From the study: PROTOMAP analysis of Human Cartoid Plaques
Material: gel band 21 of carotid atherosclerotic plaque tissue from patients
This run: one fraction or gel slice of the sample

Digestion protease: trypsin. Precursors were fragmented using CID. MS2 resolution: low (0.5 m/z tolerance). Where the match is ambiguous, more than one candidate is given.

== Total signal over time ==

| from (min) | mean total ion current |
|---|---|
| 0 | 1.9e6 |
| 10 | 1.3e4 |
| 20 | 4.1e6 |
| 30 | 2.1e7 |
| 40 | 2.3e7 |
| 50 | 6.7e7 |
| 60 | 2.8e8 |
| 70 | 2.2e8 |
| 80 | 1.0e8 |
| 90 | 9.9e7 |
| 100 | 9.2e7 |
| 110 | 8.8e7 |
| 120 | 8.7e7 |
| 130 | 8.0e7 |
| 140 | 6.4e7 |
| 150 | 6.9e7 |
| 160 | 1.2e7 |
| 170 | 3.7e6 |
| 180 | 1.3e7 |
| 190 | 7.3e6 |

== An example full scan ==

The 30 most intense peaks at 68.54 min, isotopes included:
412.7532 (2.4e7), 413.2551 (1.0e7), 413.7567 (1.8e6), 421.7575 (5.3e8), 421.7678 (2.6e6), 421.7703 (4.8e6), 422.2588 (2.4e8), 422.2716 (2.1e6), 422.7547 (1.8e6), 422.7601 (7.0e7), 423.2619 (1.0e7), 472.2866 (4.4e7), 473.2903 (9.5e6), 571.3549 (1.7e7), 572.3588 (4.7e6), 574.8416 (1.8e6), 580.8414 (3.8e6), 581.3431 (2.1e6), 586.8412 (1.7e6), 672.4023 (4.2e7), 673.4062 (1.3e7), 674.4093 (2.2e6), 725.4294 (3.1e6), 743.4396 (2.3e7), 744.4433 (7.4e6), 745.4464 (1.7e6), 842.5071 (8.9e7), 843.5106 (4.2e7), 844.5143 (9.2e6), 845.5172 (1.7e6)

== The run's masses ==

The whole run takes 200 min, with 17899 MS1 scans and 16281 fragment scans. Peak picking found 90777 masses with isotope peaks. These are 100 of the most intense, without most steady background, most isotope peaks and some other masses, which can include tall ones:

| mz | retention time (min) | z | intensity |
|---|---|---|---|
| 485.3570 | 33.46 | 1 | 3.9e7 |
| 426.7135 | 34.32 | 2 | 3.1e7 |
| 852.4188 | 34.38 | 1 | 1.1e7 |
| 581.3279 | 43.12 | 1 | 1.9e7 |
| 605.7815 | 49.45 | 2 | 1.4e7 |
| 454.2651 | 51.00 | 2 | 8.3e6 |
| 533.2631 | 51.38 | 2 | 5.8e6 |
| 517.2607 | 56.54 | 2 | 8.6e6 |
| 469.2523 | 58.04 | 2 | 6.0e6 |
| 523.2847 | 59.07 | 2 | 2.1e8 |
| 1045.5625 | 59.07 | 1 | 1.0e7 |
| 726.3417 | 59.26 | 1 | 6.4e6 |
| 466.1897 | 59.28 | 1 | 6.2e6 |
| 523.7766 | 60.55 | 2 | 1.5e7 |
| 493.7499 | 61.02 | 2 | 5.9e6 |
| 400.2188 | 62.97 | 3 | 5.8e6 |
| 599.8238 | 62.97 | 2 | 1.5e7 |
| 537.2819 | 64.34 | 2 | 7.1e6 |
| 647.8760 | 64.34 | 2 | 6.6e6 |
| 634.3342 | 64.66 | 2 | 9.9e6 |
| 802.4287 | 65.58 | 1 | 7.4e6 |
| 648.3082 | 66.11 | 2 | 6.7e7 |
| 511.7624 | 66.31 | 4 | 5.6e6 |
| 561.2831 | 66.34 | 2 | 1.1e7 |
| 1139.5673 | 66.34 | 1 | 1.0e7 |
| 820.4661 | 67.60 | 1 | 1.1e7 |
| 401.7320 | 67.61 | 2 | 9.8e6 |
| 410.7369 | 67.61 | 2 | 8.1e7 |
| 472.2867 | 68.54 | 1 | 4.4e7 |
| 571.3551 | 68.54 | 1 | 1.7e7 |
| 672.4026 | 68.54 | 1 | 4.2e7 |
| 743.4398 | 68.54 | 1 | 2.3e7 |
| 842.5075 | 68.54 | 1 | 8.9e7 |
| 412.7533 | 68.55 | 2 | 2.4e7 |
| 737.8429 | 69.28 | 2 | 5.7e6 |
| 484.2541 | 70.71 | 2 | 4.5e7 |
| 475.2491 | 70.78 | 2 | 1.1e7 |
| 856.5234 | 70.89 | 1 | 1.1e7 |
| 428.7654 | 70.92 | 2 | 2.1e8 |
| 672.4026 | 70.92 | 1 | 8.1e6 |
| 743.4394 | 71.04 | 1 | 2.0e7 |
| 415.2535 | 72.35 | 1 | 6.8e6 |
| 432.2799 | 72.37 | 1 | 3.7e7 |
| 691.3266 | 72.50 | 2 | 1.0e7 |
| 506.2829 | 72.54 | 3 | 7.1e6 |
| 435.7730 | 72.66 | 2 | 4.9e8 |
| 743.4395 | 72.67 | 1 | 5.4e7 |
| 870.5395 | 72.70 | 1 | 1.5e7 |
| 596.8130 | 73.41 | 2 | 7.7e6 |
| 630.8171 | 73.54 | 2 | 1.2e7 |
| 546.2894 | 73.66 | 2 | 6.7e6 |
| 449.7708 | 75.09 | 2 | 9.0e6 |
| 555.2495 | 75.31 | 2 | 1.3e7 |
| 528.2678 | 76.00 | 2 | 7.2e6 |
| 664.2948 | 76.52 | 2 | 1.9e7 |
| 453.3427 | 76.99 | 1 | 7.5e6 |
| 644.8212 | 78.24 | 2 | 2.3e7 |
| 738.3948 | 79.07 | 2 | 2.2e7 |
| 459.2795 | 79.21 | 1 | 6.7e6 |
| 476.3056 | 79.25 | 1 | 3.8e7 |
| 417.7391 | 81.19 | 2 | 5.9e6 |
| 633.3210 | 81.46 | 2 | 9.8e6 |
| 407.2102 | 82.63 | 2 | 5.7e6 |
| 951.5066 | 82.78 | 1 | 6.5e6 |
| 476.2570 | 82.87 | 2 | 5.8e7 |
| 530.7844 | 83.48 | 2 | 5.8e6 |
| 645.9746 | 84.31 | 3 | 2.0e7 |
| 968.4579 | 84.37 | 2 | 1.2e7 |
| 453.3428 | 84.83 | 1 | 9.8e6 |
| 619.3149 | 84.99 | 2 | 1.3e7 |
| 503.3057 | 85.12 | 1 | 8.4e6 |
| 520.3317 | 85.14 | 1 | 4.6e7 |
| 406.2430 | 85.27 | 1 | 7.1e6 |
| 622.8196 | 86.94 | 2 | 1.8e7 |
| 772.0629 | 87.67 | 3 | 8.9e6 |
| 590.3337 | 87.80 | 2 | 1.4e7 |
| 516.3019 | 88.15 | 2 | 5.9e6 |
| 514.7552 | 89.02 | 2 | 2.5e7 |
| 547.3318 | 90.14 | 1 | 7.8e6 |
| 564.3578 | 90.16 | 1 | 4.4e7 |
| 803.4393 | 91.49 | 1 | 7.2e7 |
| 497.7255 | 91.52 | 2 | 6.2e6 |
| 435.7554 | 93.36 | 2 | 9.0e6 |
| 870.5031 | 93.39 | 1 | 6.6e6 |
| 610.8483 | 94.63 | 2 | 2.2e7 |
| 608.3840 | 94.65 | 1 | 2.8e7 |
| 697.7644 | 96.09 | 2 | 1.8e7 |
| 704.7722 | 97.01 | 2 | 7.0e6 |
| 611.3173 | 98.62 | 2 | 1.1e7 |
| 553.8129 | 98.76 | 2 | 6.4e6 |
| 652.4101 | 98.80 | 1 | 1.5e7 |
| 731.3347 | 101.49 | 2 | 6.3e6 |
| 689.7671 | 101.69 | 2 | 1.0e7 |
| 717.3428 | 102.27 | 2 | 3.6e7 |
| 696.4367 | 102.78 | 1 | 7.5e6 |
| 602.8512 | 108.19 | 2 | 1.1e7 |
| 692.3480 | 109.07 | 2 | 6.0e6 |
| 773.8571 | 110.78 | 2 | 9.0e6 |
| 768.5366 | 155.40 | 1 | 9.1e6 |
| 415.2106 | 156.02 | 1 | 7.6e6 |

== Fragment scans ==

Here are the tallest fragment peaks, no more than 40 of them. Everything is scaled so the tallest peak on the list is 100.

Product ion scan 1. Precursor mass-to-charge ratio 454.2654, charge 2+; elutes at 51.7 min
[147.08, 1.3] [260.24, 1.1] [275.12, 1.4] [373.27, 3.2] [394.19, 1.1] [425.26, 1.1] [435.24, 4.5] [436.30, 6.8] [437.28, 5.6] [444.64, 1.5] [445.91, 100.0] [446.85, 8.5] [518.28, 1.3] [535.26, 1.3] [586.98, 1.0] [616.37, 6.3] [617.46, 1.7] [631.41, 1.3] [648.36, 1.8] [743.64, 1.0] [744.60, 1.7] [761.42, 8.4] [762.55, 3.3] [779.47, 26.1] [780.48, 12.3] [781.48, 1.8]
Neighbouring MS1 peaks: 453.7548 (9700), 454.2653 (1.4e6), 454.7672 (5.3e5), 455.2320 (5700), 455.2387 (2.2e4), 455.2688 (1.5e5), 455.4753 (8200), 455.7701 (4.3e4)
Candidate: KYNELLK, probability 0.98
Annotated peaks: 147.08 is y1; 260.24 is y2; 373.27 is y3; 535.26 is b4; 616.37 is y5; 617.46 is y5 M+1; 648.36 is b5; 761.42 is b6; 762.55 is b6 M+1; 779.47 is y6; 780.48 is y6 M+1

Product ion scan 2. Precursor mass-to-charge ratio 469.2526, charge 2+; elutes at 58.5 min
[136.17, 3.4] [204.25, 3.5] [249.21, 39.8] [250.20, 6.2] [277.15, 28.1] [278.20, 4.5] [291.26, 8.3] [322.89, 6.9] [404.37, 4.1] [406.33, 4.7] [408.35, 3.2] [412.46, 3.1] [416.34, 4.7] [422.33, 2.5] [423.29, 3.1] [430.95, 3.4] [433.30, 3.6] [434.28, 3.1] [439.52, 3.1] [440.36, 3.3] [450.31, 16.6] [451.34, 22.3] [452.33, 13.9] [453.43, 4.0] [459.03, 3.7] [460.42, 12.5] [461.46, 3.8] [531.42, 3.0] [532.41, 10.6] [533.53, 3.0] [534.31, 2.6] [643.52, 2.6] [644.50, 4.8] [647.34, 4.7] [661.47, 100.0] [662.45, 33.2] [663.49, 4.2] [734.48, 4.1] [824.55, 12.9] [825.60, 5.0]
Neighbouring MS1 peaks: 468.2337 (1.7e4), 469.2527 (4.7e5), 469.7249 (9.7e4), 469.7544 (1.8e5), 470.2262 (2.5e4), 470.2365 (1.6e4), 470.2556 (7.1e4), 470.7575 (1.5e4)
Candidate: LYEQLSGK, probability 0.99
Annotated peaks: 136.17 is imm(Y); 204.25 is y2; 249.21 is a2; 277.15 is b2; 291.26 is y3; 404.37 is y4; 406.33 is b3; 460.42 is p-H2O++; 532.41 is y5; 533.53 is y5 M+1; 534.31 is b4; 643.52 is y6-H2O; 644.50 is y6-NH3; 647.34 is b5; 661.47 is y6; 662.45 is y6 M+1; 734.48 is b6; 824.55 is y7; 825.60 is y7 M+1

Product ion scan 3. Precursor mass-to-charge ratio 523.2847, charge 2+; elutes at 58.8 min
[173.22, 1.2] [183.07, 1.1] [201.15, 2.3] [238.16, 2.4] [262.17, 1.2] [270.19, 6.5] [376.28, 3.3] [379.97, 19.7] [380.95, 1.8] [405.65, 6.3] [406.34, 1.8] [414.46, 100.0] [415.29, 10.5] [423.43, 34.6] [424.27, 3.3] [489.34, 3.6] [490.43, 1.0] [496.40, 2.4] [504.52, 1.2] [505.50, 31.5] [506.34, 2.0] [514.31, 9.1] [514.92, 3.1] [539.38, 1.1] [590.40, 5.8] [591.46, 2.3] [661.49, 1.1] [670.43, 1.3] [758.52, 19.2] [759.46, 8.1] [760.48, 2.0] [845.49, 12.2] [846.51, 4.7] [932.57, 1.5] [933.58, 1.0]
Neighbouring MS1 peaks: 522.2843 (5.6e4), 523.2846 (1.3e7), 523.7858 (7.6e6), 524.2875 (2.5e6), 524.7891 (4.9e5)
Candidate: LSSPATLNSR, probability 0.99
Annotated peaks: 173.22 is a2; 201.15 is b2; 262.17 is y2; 270.19 is b3-H2O; 376.28 is y3; 379.97 is y7++; 414.46 is y8-H2O++; 423.43 is y8++; 489.34 is y4; 490.43 is y4 M+1; 514.31 is p-H2O++; 539.38 is b6-H2O; 590.40 is y5; 591.46 is y5 M+1; 670.43 is b7; 758.52 is y7; 759.46 is y7 M+1; 845.49 is y8; 846.51 is y8 M+1

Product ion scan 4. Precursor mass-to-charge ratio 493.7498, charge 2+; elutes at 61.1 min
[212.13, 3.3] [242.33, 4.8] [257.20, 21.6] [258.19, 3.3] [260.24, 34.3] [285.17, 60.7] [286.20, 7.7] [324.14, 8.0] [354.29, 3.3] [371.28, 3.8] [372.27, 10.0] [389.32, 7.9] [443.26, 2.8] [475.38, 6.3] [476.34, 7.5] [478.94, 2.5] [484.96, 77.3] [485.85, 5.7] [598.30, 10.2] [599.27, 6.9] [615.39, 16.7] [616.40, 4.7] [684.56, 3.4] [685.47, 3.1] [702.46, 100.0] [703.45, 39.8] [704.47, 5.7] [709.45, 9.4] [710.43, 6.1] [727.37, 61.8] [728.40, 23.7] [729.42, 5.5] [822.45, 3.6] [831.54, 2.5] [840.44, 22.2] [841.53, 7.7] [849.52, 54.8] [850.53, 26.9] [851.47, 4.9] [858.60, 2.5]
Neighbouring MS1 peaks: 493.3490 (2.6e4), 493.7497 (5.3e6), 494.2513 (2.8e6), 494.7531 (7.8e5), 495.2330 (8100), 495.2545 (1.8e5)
Candidate: HFSPEELK, probability 0.99
Annotated peaks: 242.33 is y2-H2O; 257.20 is a2; 260.24 is y2; 285.17 is b2; 354.29 is b3-H2O; 371.28 is y3-H2O; 372.27 is b3; 389.32 is y3; 484.96 is p-H2O++; 598.30 is b5; 615.39 is y5; 616.40 is y5 M+1; 684.56 is y6-H2O; 702.46 is y6; 703.45 is y6 M+1; 709.45 is b6-H2O; 727.37 is b6; 728.40 is b6 M+1; 822.45 is b7-H2O; 831.54 is y7-H2O; 840.44 is b7; 841.53 is b7 M+1; 849.52 is y7; 850.53 is y7 M+1

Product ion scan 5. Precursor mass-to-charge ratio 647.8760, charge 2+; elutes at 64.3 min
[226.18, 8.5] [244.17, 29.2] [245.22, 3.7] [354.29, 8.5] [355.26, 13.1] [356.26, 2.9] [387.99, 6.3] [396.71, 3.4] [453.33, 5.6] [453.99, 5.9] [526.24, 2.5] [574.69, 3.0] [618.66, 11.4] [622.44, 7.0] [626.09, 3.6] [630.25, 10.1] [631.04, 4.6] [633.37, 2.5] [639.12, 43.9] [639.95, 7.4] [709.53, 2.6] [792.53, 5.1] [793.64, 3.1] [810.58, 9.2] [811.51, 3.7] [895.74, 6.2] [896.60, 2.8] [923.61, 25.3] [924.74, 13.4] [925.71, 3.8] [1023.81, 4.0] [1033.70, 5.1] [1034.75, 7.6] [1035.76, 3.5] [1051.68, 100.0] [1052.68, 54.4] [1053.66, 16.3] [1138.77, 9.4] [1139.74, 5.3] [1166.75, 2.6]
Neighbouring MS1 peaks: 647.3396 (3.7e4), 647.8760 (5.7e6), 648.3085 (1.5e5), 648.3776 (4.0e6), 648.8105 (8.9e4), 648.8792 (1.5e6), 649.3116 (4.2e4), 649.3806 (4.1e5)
Candidate: RPASPISTIQPK, probability 0.99
Annotated peaks: 226.18 is y2-H2O or a2; 244.17 is y2; 354.29 is y3-H2O; 355.26 is y3-NH3 or b7++; 622.44 is b6; 639.12 is p-H2O++; 709.53 is b7; 792.53 is b8-H2O; 810.58 is b8; 811.51 is b8 M+1; 923.61 is b9; 924.74 is b9 M+1; 1033.70 is b10-H2O; 1034.75 is b10-NH3; 1035.76 is b10-NH3 M+1; 1051.68 is b10; 1052.68 is b10 M+1; 1138.77 is y11; 1139.74 is y11 M+1

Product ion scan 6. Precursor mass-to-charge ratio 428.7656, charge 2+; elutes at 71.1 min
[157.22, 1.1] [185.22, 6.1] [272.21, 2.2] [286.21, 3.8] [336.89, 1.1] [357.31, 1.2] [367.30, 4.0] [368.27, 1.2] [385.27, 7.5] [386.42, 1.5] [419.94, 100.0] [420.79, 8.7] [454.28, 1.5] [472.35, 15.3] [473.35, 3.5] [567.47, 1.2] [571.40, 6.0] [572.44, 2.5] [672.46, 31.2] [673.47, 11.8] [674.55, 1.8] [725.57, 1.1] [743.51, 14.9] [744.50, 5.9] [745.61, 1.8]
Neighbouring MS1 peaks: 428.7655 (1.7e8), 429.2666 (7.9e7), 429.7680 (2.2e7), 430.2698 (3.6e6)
Candidate: VTIASLPR, probability 0.75
Annotated peaks: 272.21 is y2; 286.21 is a3; 419.94 is p-H2O++; 472.35 is y4 or b5

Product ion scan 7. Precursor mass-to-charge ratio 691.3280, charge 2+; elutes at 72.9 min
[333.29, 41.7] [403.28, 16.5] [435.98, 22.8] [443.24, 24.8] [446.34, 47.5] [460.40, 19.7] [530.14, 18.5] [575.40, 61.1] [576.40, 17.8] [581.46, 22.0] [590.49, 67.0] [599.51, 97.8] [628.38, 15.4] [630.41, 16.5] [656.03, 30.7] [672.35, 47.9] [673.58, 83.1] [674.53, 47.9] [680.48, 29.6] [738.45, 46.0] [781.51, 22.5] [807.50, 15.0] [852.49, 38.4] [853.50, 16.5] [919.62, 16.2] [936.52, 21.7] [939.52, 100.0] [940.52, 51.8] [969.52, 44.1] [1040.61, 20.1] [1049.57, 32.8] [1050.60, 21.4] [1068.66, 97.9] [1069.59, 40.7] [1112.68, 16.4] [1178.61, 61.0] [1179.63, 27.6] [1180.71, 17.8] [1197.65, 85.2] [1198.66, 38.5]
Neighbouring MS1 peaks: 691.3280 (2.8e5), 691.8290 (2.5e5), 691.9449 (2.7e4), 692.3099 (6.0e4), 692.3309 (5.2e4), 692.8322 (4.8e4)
Candidate: ALEESNYELEGK, probability 0.99
Annotated peaks: 333.29 is y3; 443.24 is b4; 446.34 is y4; 575.40 is y5; 576.40 is y5 M+1; 599.51 is y10++; 656.03 is y11++; 738.45 is y6; 807.50 is b7; 852.49 is y7; 853.50 is y7 M+1; 936.52 is b8; 939.52 is y8; 940.52 is y8 M+1; 1049.57 is b9; 1068.66 is y9; 1069.59 is y9 M+1; 1178.61 is b10; 1197.65 is y10; 1198.66 is y10 M+1

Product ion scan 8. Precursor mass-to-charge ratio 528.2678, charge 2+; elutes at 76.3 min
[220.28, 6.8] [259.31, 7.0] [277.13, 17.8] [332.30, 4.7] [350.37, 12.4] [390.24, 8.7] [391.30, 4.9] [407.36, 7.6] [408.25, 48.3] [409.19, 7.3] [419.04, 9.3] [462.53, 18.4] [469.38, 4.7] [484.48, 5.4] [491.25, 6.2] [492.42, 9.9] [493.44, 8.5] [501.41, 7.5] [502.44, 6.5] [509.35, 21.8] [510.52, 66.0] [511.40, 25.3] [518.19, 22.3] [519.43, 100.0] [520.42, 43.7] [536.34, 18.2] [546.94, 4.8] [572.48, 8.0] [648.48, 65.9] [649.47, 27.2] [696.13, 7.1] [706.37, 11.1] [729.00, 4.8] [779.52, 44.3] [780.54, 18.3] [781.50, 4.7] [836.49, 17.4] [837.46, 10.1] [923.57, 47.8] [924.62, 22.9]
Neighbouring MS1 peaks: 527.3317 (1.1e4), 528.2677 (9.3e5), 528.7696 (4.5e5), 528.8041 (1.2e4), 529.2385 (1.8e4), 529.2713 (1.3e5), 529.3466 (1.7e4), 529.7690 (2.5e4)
Candidate: HVIGLQMGSN, probability 0.99
Annotated peaks: 220.28 is y2; 259.31 is y3-H2O; 277.13 is y3; 332.30 is b3-H2O; 350.37 is b3; 407.36 is b4; 408.25 is y4; 409.19 is y4 M+1; 419.04 is b8++; 462.53 is b9++; 492.42 is a5; 518.19 is y5-H2O; 519.43 is p-H2O++; 536.34 is y5; 648.48 is b6; 706.37 is y7; 779.52 is b7; 780.54 is b7 M+1; 836.49 is b8; 837.46 is b8 M+1; 923.57 is b9; 924.62 is b9 M+1

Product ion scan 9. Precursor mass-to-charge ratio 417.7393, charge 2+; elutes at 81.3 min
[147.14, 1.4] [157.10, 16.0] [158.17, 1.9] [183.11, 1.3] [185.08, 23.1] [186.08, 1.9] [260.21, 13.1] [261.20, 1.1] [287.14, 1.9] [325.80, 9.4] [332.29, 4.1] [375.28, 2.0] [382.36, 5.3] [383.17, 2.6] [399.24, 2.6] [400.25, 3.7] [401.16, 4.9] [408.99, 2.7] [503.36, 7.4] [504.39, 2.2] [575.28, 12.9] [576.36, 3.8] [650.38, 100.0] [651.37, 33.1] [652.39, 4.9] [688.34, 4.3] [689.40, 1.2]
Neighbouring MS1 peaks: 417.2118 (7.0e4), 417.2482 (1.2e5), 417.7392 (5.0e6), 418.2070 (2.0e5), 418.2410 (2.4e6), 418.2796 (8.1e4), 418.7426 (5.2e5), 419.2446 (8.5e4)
Candidate: ALFQDIK, probability 0.99
Annotated peaks: 147.14 is y1; 157.10 is a2; 185.08 is b2; 260.21 is y2; 325.80 is y5++; 332.29 is b3; 375.28 is y3; 382.36 is y6++; 408.99 is p-H2O++; 503.36 is y4; 504.39 is y4 M+1; 575.28 is b5; 576.36 is b5 M+1; 650.38 is y5; 651.37 is y5 M+1; 688.34 is b6; 689.40 is b6 M+1

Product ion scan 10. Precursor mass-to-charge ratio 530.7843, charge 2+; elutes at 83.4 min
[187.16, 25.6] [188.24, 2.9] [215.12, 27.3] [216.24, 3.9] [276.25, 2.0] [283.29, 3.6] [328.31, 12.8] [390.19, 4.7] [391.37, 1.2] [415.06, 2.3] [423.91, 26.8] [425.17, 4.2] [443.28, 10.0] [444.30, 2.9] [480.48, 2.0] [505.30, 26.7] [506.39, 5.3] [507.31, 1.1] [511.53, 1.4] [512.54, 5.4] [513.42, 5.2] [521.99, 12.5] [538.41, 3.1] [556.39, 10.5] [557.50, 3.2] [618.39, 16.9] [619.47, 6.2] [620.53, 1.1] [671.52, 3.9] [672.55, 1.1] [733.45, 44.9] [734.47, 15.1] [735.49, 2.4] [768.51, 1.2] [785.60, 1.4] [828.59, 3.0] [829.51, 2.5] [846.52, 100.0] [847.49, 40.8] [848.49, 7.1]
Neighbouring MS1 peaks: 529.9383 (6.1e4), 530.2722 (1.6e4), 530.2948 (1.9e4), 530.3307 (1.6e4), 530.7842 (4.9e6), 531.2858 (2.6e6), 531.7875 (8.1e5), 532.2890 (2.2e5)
Candidate: TLLDIDNTR, probability 0.99
Annotated peaks: 187.16 is a2; 215.12 is b2; 276.25 is y2; 328.31 is b3; 390.19 is y3; 391.37 is y3 M+1; 423.91 is y7++; 443.28 is b4; 444.30 is b4 M+1; 505.30 is y4; 506.39 is y4 M+1; 521.99 is p-H2O++; 538.41 is b5-H2O; 556.39 is b5; 557.50 is b5 M+1; 618.39 is y5; 619.47 is y5 M+1; 671.52 is b6; 672.55 is b6 M+1; 733.45 is y6; 734.47 is y6 M+1; 828.59 is y7-H2O; 846.52 is y7; 847.49 is y7 M+1

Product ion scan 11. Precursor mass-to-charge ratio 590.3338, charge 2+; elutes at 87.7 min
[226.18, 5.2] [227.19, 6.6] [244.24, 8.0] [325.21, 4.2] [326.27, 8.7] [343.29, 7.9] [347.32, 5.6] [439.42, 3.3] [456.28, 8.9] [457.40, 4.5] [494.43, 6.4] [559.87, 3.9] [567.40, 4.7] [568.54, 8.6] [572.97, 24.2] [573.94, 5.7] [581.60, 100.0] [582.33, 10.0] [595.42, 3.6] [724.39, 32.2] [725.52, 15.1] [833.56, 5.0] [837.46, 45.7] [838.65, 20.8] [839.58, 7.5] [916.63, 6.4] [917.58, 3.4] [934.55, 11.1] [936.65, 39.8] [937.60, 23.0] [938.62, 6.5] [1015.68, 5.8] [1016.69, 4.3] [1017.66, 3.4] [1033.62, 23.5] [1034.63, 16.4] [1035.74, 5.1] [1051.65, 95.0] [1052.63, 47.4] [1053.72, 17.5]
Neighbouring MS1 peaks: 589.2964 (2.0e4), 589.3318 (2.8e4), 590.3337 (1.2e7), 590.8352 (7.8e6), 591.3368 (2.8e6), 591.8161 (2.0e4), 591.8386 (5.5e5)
Candidate: KDVLETFTVK, probability 0.99
Annotated peaks: 226.18 is b2-H2O; 227.19 is b2-NH3; 244.24 is b2; 325.21 is b3-H2O; 326.27 is b3-NH3; 343.29 is b3; 347.32 is y3; 439.42 is b4-NH3; 456.28 is b4; 494.43 is y4; 567.40 is b5-H2O; 581.60 is p-H2O++; 595.42 is y5; 724.39 is y6; 725.52 is y6 M+1; 833.56 is b7; 837.46 is y7; 838.65 is y7 M+1; 916.63 is b8-H2O; 934.55 is b8; 936.65 is y8; 937.60 is y8 M+1; 1015.68 is b9-H2O; 1033.62 is b9; 1051.65 is y9; 1052.63 is y9 M+1

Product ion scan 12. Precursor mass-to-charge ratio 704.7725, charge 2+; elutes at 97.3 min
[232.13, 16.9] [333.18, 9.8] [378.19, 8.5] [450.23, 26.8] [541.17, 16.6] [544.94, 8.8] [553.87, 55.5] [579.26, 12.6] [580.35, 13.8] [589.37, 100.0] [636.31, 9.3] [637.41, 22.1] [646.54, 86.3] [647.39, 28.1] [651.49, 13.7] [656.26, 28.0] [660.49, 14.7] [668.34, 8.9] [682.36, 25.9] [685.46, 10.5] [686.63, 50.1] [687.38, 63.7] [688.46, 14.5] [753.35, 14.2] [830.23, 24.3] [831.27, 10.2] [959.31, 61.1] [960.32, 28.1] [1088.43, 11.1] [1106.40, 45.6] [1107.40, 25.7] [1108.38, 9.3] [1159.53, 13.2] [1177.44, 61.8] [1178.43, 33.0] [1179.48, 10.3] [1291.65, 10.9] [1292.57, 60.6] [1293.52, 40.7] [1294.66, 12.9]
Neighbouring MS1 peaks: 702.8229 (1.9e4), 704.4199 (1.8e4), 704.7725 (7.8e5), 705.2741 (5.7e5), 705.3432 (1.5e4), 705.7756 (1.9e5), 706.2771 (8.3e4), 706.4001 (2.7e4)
Candidate: M(+15.99)TEYDC(+71.04)EFANV, probability 0.90
Annotated peaks: 232.13 is y2; 378.19 is b3; 450.23 is y4; 541.17 is b4; 579.26 is y5; 656.26 is b5; 753.35 is y6; 830.23 is b6; 831.27 is b6 M+1; 959.31 is b7; 960.32 is b7 M+1; 1088.43 is b8-H2O; 1106.40 is b8; 1107.40 is b8 M+1; 1177.44 is b9; 1178.43 is b9 M+1

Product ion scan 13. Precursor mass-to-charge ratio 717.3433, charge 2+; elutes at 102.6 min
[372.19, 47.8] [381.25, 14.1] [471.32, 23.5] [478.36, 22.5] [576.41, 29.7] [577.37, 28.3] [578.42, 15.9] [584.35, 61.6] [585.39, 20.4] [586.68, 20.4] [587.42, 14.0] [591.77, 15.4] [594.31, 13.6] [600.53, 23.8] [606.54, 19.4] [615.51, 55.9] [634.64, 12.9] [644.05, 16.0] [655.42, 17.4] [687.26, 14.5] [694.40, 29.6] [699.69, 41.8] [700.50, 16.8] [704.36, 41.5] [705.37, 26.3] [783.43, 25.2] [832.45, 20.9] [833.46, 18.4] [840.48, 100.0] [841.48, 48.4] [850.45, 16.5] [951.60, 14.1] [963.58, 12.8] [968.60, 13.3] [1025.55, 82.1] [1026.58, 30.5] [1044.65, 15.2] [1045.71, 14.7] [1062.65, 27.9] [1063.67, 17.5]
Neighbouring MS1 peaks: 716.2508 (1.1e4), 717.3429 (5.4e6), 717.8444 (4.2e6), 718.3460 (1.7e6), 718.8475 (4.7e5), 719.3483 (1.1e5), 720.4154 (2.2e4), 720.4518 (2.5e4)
Candidate: GFGFGQGAGALVHSE, probability 0.99
Annotated peaks: 372.19 is y3; 381.25 is a4; 471.32 is y4; 584.35 is y5; 585.39 is y5 M+1; 594.31 is b6; 600.53 is b13++; 615.51 is y13++; 644.05 is b14++; 655.42 is y6; 694.40 is y7-H2O or a8; 704.36 is b8-H2O; 783.43 is y8; 832.45 is b10-H2O; 840.48 is y9; 841.48 is y9 M+1; 850.45 is b10; 963.58 is b11; 968.60 is y10; 1025.55 is y11; 1026.58 is y11 M+1; 1044.65 is b12-H2O; 1062.65 is b12; 1063.67 is b12 M+1

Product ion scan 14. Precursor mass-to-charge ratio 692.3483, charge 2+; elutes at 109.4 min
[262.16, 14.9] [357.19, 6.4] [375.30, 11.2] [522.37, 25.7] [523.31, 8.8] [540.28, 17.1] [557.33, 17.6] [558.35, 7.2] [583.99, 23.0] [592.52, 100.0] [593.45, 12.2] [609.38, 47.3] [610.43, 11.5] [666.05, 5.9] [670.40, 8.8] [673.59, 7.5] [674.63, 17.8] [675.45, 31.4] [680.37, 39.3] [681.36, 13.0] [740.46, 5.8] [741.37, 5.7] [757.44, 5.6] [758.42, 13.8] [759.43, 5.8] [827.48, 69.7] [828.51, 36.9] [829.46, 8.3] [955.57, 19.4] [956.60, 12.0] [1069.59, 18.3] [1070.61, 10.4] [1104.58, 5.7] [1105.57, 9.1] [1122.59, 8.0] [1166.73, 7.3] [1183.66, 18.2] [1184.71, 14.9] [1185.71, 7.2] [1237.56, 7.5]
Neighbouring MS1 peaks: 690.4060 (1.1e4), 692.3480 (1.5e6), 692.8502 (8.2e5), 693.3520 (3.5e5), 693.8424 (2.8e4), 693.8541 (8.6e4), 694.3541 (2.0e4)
Candidate: SLNNQFASFIDK, probability 0.99
Annotated peaks: 262.16 is y2; 357.19 is y3-H2O; 375.30 is y3; 522.37 is y4; 523.31 is y4 M+1; 540.28 is b5-NH3; 557.33 is b5; 558.35 is b5 M+1; 592.52 is y10++; 609.38 is y5; 610.43 is y5 M+1; 680.37 is y6; 681.36 is y6 M+1; 757.44 is b7-H2O; 758.42 is b7-NH3; 759.43 is b7-NH3 M+1; 827.48 is y7; 828.51 is y7 M+1; 955.57 is y8; 956.60 is y8 M+1; 1069.59 is y9; 1070.61 is y9 M+1; 1104.58 is b10-H2O; 1105.57 is b10-NH3; 1122.59 is b10; 1166.73 is y10-NH3; 1183.66 is y10; 1184.71 is y10 M+1; 1237.56 is b11

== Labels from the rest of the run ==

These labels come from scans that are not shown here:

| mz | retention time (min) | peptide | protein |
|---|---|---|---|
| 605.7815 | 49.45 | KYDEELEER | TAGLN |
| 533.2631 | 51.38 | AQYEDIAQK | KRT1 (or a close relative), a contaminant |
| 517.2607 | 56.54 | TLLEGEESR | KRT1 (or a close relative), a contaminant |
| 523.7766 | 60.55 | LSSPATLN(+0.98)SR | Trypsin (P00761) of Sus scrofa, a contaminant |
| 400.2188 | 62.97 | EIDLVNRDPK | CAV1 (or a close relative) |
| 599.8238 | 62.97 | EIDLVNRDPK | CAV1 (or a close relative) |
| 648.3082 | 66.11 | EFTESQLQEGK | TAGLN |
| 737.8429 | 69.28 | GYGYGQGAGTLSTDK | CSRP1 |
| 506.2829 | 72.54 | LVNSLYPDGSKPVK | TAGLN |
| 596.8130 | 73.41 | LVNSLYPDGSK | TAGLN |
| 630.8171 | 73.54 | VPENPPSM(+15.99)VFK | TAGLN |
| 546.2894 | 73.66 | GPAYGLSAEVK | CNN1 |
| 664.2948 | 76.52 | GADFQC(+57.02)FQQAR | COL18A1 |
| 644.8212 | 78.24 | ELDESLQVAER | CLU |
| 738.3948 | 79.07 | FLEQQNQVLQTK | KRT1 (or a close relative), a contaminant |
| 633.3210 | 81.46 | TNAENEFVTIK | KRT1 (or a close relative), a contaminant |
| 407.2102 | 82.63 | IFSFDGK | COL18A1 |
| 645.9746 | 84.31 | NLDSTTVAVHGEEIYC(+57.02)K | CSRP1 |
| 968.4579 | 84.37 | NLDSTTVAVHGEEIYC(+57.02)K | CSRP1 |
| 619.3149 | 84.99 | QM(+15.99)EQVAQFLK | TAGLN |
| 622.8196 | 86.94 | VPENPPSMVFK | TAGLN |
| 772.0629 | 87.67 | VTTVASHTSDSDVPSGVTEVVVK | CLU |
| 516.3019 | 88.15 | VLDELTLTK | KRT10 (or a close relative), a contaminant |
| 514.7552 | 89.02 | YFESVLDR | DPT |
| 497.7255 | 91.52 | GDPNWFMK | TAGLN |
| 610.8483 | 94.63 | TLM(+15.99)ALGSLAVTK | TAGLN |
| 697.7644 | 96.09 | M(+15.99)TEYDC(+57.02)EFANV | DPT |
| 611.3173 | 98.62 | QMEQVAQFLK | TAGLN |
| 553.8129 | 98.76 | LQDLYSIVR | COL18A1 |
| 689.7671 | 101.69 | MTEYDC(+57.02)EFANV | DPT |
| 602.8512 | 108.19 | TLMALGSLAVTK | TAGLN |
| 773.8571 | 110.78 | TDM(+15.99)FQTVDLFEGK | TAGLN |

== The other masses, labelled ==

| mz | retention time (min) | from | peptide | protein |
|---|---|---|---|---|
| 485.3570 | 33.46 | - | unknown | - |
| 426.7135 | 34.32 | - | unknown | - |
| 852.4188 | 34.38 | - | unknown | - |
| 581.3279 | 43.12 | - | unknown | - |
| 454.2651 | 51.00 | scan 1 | KYNELLK | CLU |
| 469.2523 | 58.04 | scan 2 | LYEQLSGK | PEBP1 |
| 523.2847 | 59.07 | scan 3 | LSSPATLNSR | Trypsin (P00761) of Sus scrofa, a contaminant |
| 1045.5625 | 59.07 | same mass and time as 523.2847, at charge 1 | LSSPATLNSR | Trypsin (P00761) of Sus scrofa, a contaminant |
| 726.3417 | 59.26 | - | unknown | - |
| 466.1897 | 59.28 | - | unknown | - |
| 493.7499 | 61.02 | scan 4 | HFSPEELK | CRYAB |
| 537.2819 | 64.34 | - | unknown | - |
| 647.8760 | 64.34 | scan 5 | RPASPISTIQPK | C8G |
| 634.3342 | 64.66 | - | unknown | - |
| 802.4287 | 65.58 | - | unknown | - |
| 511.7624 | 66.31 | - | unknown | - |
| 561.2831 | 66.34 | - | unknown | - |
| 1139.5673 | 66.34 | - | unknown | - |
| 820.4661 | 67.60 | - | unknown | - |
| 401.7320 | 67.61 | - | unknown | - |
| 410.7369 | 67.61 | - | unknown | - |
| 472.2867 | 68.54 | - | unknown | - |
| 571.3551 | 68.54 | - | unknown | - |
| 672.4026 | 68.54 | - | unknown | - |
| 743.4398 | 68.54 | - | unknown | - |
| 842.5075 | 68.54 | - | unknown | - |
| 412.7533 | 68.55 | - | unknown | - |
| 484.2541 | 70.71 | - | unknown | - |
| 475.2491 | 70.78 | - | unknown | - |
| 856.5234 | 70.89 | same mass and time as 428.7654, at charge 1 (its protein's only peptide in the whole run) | VTIASLPR (uncertain) | IRAG2, if the peptide is right (rests on one peptide) |
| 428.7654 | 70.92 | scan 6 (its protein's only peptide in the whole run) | VTIASLPR (uncertain) | IRAG2, if the peptide is right (rests on one peptide) |
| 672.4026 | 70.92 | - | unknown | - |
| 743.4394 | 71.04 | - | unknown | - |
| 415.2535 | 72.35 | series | probably an ethoxylated polymer, one of a series with steps of C2H4O | - |
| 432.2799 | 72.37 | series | probably an ethoxylated polymer, one of a series with steps of C2H4O | - |
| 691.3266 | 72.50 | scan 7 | ALEESNYELEGK | KRT10 (or a close relative), a contaminant |
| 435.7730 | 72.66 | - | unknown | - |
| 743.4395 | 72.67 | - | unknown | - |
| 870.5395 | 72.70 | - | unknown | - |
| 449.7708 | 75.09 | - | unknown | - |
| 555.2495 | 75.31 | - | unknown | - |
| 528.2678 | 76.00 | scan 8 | HVIGLQMGSN | TAGLN |
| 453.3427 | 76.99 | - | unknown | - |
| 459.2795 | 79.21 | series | probably an ethoxylated polymer, one of a series with steps of C2H4O | - |
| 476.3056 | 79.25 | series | probably an ethoxylated polymer, one of a series with steps of C2H4O | - |
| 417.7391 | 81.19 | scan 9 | ALFQDIK | FTL |
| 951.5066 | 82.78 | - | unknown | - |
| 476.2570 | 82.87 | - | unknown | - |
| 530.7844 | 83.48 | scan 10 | TLLDIDNTR | KRT9 (or a close relative), a contaminant |
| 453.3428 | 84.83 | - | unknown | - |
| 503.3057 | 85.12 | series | probably an ethoxylated polymer, one of a series with steps of C2H4O | - |
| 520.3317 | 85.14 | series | probably an ethoxylated polymer, one of a series with steps of C2H4O | - |
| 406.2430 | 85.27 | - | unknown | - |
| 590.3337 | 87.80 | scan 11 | KDVLETFTVK | CD9 |
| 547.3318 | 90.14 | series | probably an ethoxylated polymer, one of a series with steps of C2H4O | - |
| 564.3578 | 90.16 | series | probably an ethoxylated polymer, one of a series with steps of C2H4O | - |
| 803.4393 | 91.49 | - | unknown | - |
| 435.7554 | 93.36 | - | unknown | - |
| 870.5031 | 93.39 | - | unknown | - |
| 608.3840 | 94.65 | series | probably an ethoxylated polymer, one of a series with steps of C2H4O | - |
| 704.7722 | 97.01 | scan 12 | M(+15.99)TEYDC(+71.04)EFANV | DPT |
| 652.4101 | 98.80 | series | probably an ethoxylated polymer, one of a series with steps of C2H4O | - |
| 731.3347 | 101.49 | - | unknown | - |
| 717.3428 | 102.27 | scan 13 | GFGFGQGAGALVHSE | CSRP1 |
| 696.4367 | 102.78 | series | probably an ethoxylated polymer, one of a series with steps of C2H4O | - |
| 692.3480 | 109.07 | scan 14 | SLNNQFASFIDK | KRT1 (or a close relative), a contaminant |
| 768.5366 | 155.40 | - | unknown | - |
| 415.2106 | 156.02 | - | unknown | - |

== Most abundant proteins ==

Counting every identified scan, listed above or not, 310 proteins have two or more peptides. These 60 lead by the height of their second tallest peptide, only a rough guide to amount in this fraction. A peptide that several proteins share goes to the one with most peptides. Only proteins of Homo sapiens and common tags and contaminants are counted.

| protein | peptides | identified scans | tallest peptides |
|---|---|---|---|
| Trypsin (P00761, Sus scrofa), a common contaminant | 15 | 77 | 5.3e8 2.1e8 2.0e6 |
| Cysteine and glycine-rich protein 1 (CSRP1, P21291) | 24 | 116 | 3.6e7 3.2e7 2.0e7 |
| Dermatopontin (DPT, Q07507) | 15 | 47 | 2.1e8 2.5e7 1.8e7 |
| Transgelin (TAGLN, Q01995) | 19 | 185 | 6.7e7 2.2e7 1.8e7 |
| Collagen alpha-1(XVIII) chain (COL18A1, P39060) | 14 | 67 | 3.5e7 1.9e7 6.4e6 |
| Keratin, type II cytoskeletal 1 (KRT1, P04264), a common contaminant | 43 | 223 | 2.2e7 1.5e7 9.8e6 |
| Clusterin (CLU, P10909) | 15 | 68 | 2.3e7 8.9e6 8.3e6 |
| Keratin, type I cytoskeletal 10 (KRT10, P13645), a common contaminant | 33 | 92 | 1.0e7 5.9e6 5.1e6 |
| Alpha-crystallin B chain (CRYAB, P02511) | 10 | 36 | 5.9e6 5.4e6 3.9e6 |
| Tetranectin (CLEC3B, P05452) | 8 | 38 | 9.2e6 5.2e6 3.8e6 |
| Latent-transforming growth factor beta-binding protein 1 (LTBP1, Q14766) | 7 | 57 | 4.7e6 4.7e6 7.5e5 |
| Complement component C8 gamma chain (C8G, P07360) | 10 | 28 | 6.6e6 4.6e6 2.3e6 |
| Phosphatidylethanolamine-binding protein 1 (PEBP1, P30086) | 6 | 35 | 6.0e6 4.4e6 3.6e6 |
| Caveolin-1 (CAV1, Q03135) | 8 | 57 | 1.5e7 4.0e6 3.9e6 |
| Transgelin-2 (TAGLN2, P37802) | 10 | 60 | 4.3e6 3.9e6 3.3e6 |
| Myosin light polypeptide 6 (MYL6, P60660) | 9 | 33 | 7.3e6 3.8e6 2.5e6 |
| Sorcin (SRI, P30626) | 7 | 29 | 3.8e6 3.8e6 1.2e6 |
| Cysteine and glycine-rich protein 2 (CSRP2, Q16527) | 12 | 47 | 4.3e6 3.3e6 1.6e6 |
| Calponin-1 (CNN1, P51911) | 11 | 39 | 6.7e6 3.1e6 2.4e6 |
| Keratin, type I cytoskeletal 9 (KRT9, P35527), a common contaminant | 17 | 86 | 5.8e6 3.0e6 2.8e6 |
| Tropomyosin beta chain (TPM2, P07951) | 25 | 80 | 4.4e6 3.0e6 1.8e6 |
| Mimecan (OGN, P20774) | 4 | 9 | 3.2e6 3.0e6 1.7e6 |
| Serum amyloid P-component (APCS, P02743) | 7 | 24 | 3.7e6 2.9e6 2.7e6 |
| Dual specificity protein phosphatase 3 (DUSP3, P51452) | 7 | 23 | 2.8e6 2.8e6 1.7e6 |
| Ras-related protein Rap-1A (RAP1A, P62834) | 9 | 25 | 3.2e6 2.6e6 6.6e5 |
| Keratin, type II cytoskeletal 2 epidermal (KRT2, P35908), a common contaminant | 26 | 67 | 3.0e6 2.5e6 2.3e6 |
| Retinol-binding protein 4 (RBP4, P02753) | 5 | 58 | 4.2e6 2.4e6 1.7e6 |
| CD9 antigen (CD9, P21926) | 4 | 14 | 1.4e7 2.4e6 1.5e6 |
| Ferritin heavy chain (FTH1, P02794) | 8 | 25 | 3.7e6 2.2e6 1.7e6 |
| Actin, cytoplasmic 1 (ACTB, P60709) (or a close relative) | 12 | 72 | 4.4e6 1.9e6 1.5e6 |
| Serine protease HTRA1 (HTRA1, Q92743) | 11 | 25 | 1.9e6 1.8e6 4.8e5 |
| Ras-related C3 botulinum toxin substrate 1 (RAC1, P63000) | 9 | 24 | 1.9e6 1.8e6 1.4e6 |
| Ferritin light chain (FTL, P02792) | 7 | 31 | 5.9e6 1.7e6 5.5e5 |
| Jupiter microtubule associated homolog 2 (JPT2, Q9H910) | 9 | 26 | 1.8e6 1.7e6 5.2e5 |
| Tropomyosin alpha-1 chain (TPM1, P09493) | 6 | 42 | 3.1e6 1.5e6 1.5e6 |
| Actin, aortic smooth muscle (ACTA2, P62736) (or a close relative) | 4 | 19 | 3.4e6 1.5e6 9.8e5 |
| Immunoglobulin kappa light chain (P0DOX7) (or a close relative) | 4 | 17 | 1.5e6 1.5e6 8.0e5 |
| Dynactin subunit 3 (DCTN3, O75935) | 5 | 8 | 2.2e6 1.5e6 1.2e6 |
| Albumin (ALB, P02768) | 30 | 70 | 3.3e6 1.4e6 1.1e6 |
| Protein phosphatase 1 regulatory subunit 12B (PPP1R12B, O60237) | 9 | 22 | 1.5e6 1.4e6 7.2e5 |
| Peptidyl-prolyl cis-trans isomerase B (PPIB, P23284) | 9 | 28 | 2.5e6 1.3e6 8.5e5 |
| Insulin-like growth factor-binding protein 3 (IGFBP3, P17936) | 6 | 11 | 1.6e6 1.3e6 6.1e5 |
| Vimentin (VIM, P08670) | 25 | 64 | 1.8e6 1.0e6 7.7e5 |
| Keratin, type II cytoskeletal 5 (KRT5, P13647), a common contaminant | 23 | 59 | 1.3e6 1.0e6 8.6e5 |
| Apolipoprotein A-IV (APOA4, P06727) | 20 | 43 | 1.2e6 1.0e6 9.6e5 |
| Apolipoprotein A-I (APOA1, P02647) | 15 | 42 | 1.2e6 1.0e6 9.3e5 |
| Ubiquitin-ribosomal protein eL40 fusion protein (UBA52, P62987) (or a close relative) | 3 | 32 | 1.5e6 1.0e6 3.5e4 |
| Histone H4 (H4C1, P62805) | 7 | 16 | 1.3e6 1.0e6 8.2e5 |
| Large ribosomal subunit protein eL20 (RPL18A, Q02543) | 5 | 12 | 1.6e6 1.0e6 5.7e5 |
| Myosin regulatory light polypeptide 9 (MYL9, P24844) | 5 | 20 | 1.5e6 9.3e5 8.8e5 |
| Lumican (LUM, P51884) | 7 | 12 | 1.3e6 9.2e5 3.6e5 |
| Fibrinogen alpha chain (FGA, P02671) | 17 | 34 | 9.5e5 9.1e5 8.4e5 |
| Immunoglobulin gamma-1 heavy chain (P0DOX5) (or a close relative) | 6 | 15 | 2.5e6 8.8e5 8.7e5 |
| Complement component C9 (C9, P02748) | 13 | 37 | 3.2e6 8.7e5 7.4e5 |
| Keratin, type I cytoskeletal 14 (KRT14, P02533), a common contaminant | 13 | 24 | 9.3e5 8.4e5 5.3e5 |
| Metalloproteinase inhibitor 2 (TIMP2, P16035) | 7 | 16 | 1.2e6 8.4e5 4.6e5 |
| Diablo IAP-binding mitochondrial protein (DIABLO, Q9NR28) | 5 | 16 | 2.7e6 8.3e5 6.9e5 |
| Prostaglandin E synthase 3 (PTGES3, Q15185) | 5 | 11 | 1.1e6 8.2e5 3.4e5 |
| Biglycan (BGN, P21810) | 5 | 9 | 1.3e6 8.1e5 5.9e5 |
| Vitronectin (VTN, P04004) | 9 | 30 | 9.1e5 8.0e5 7.7e5 |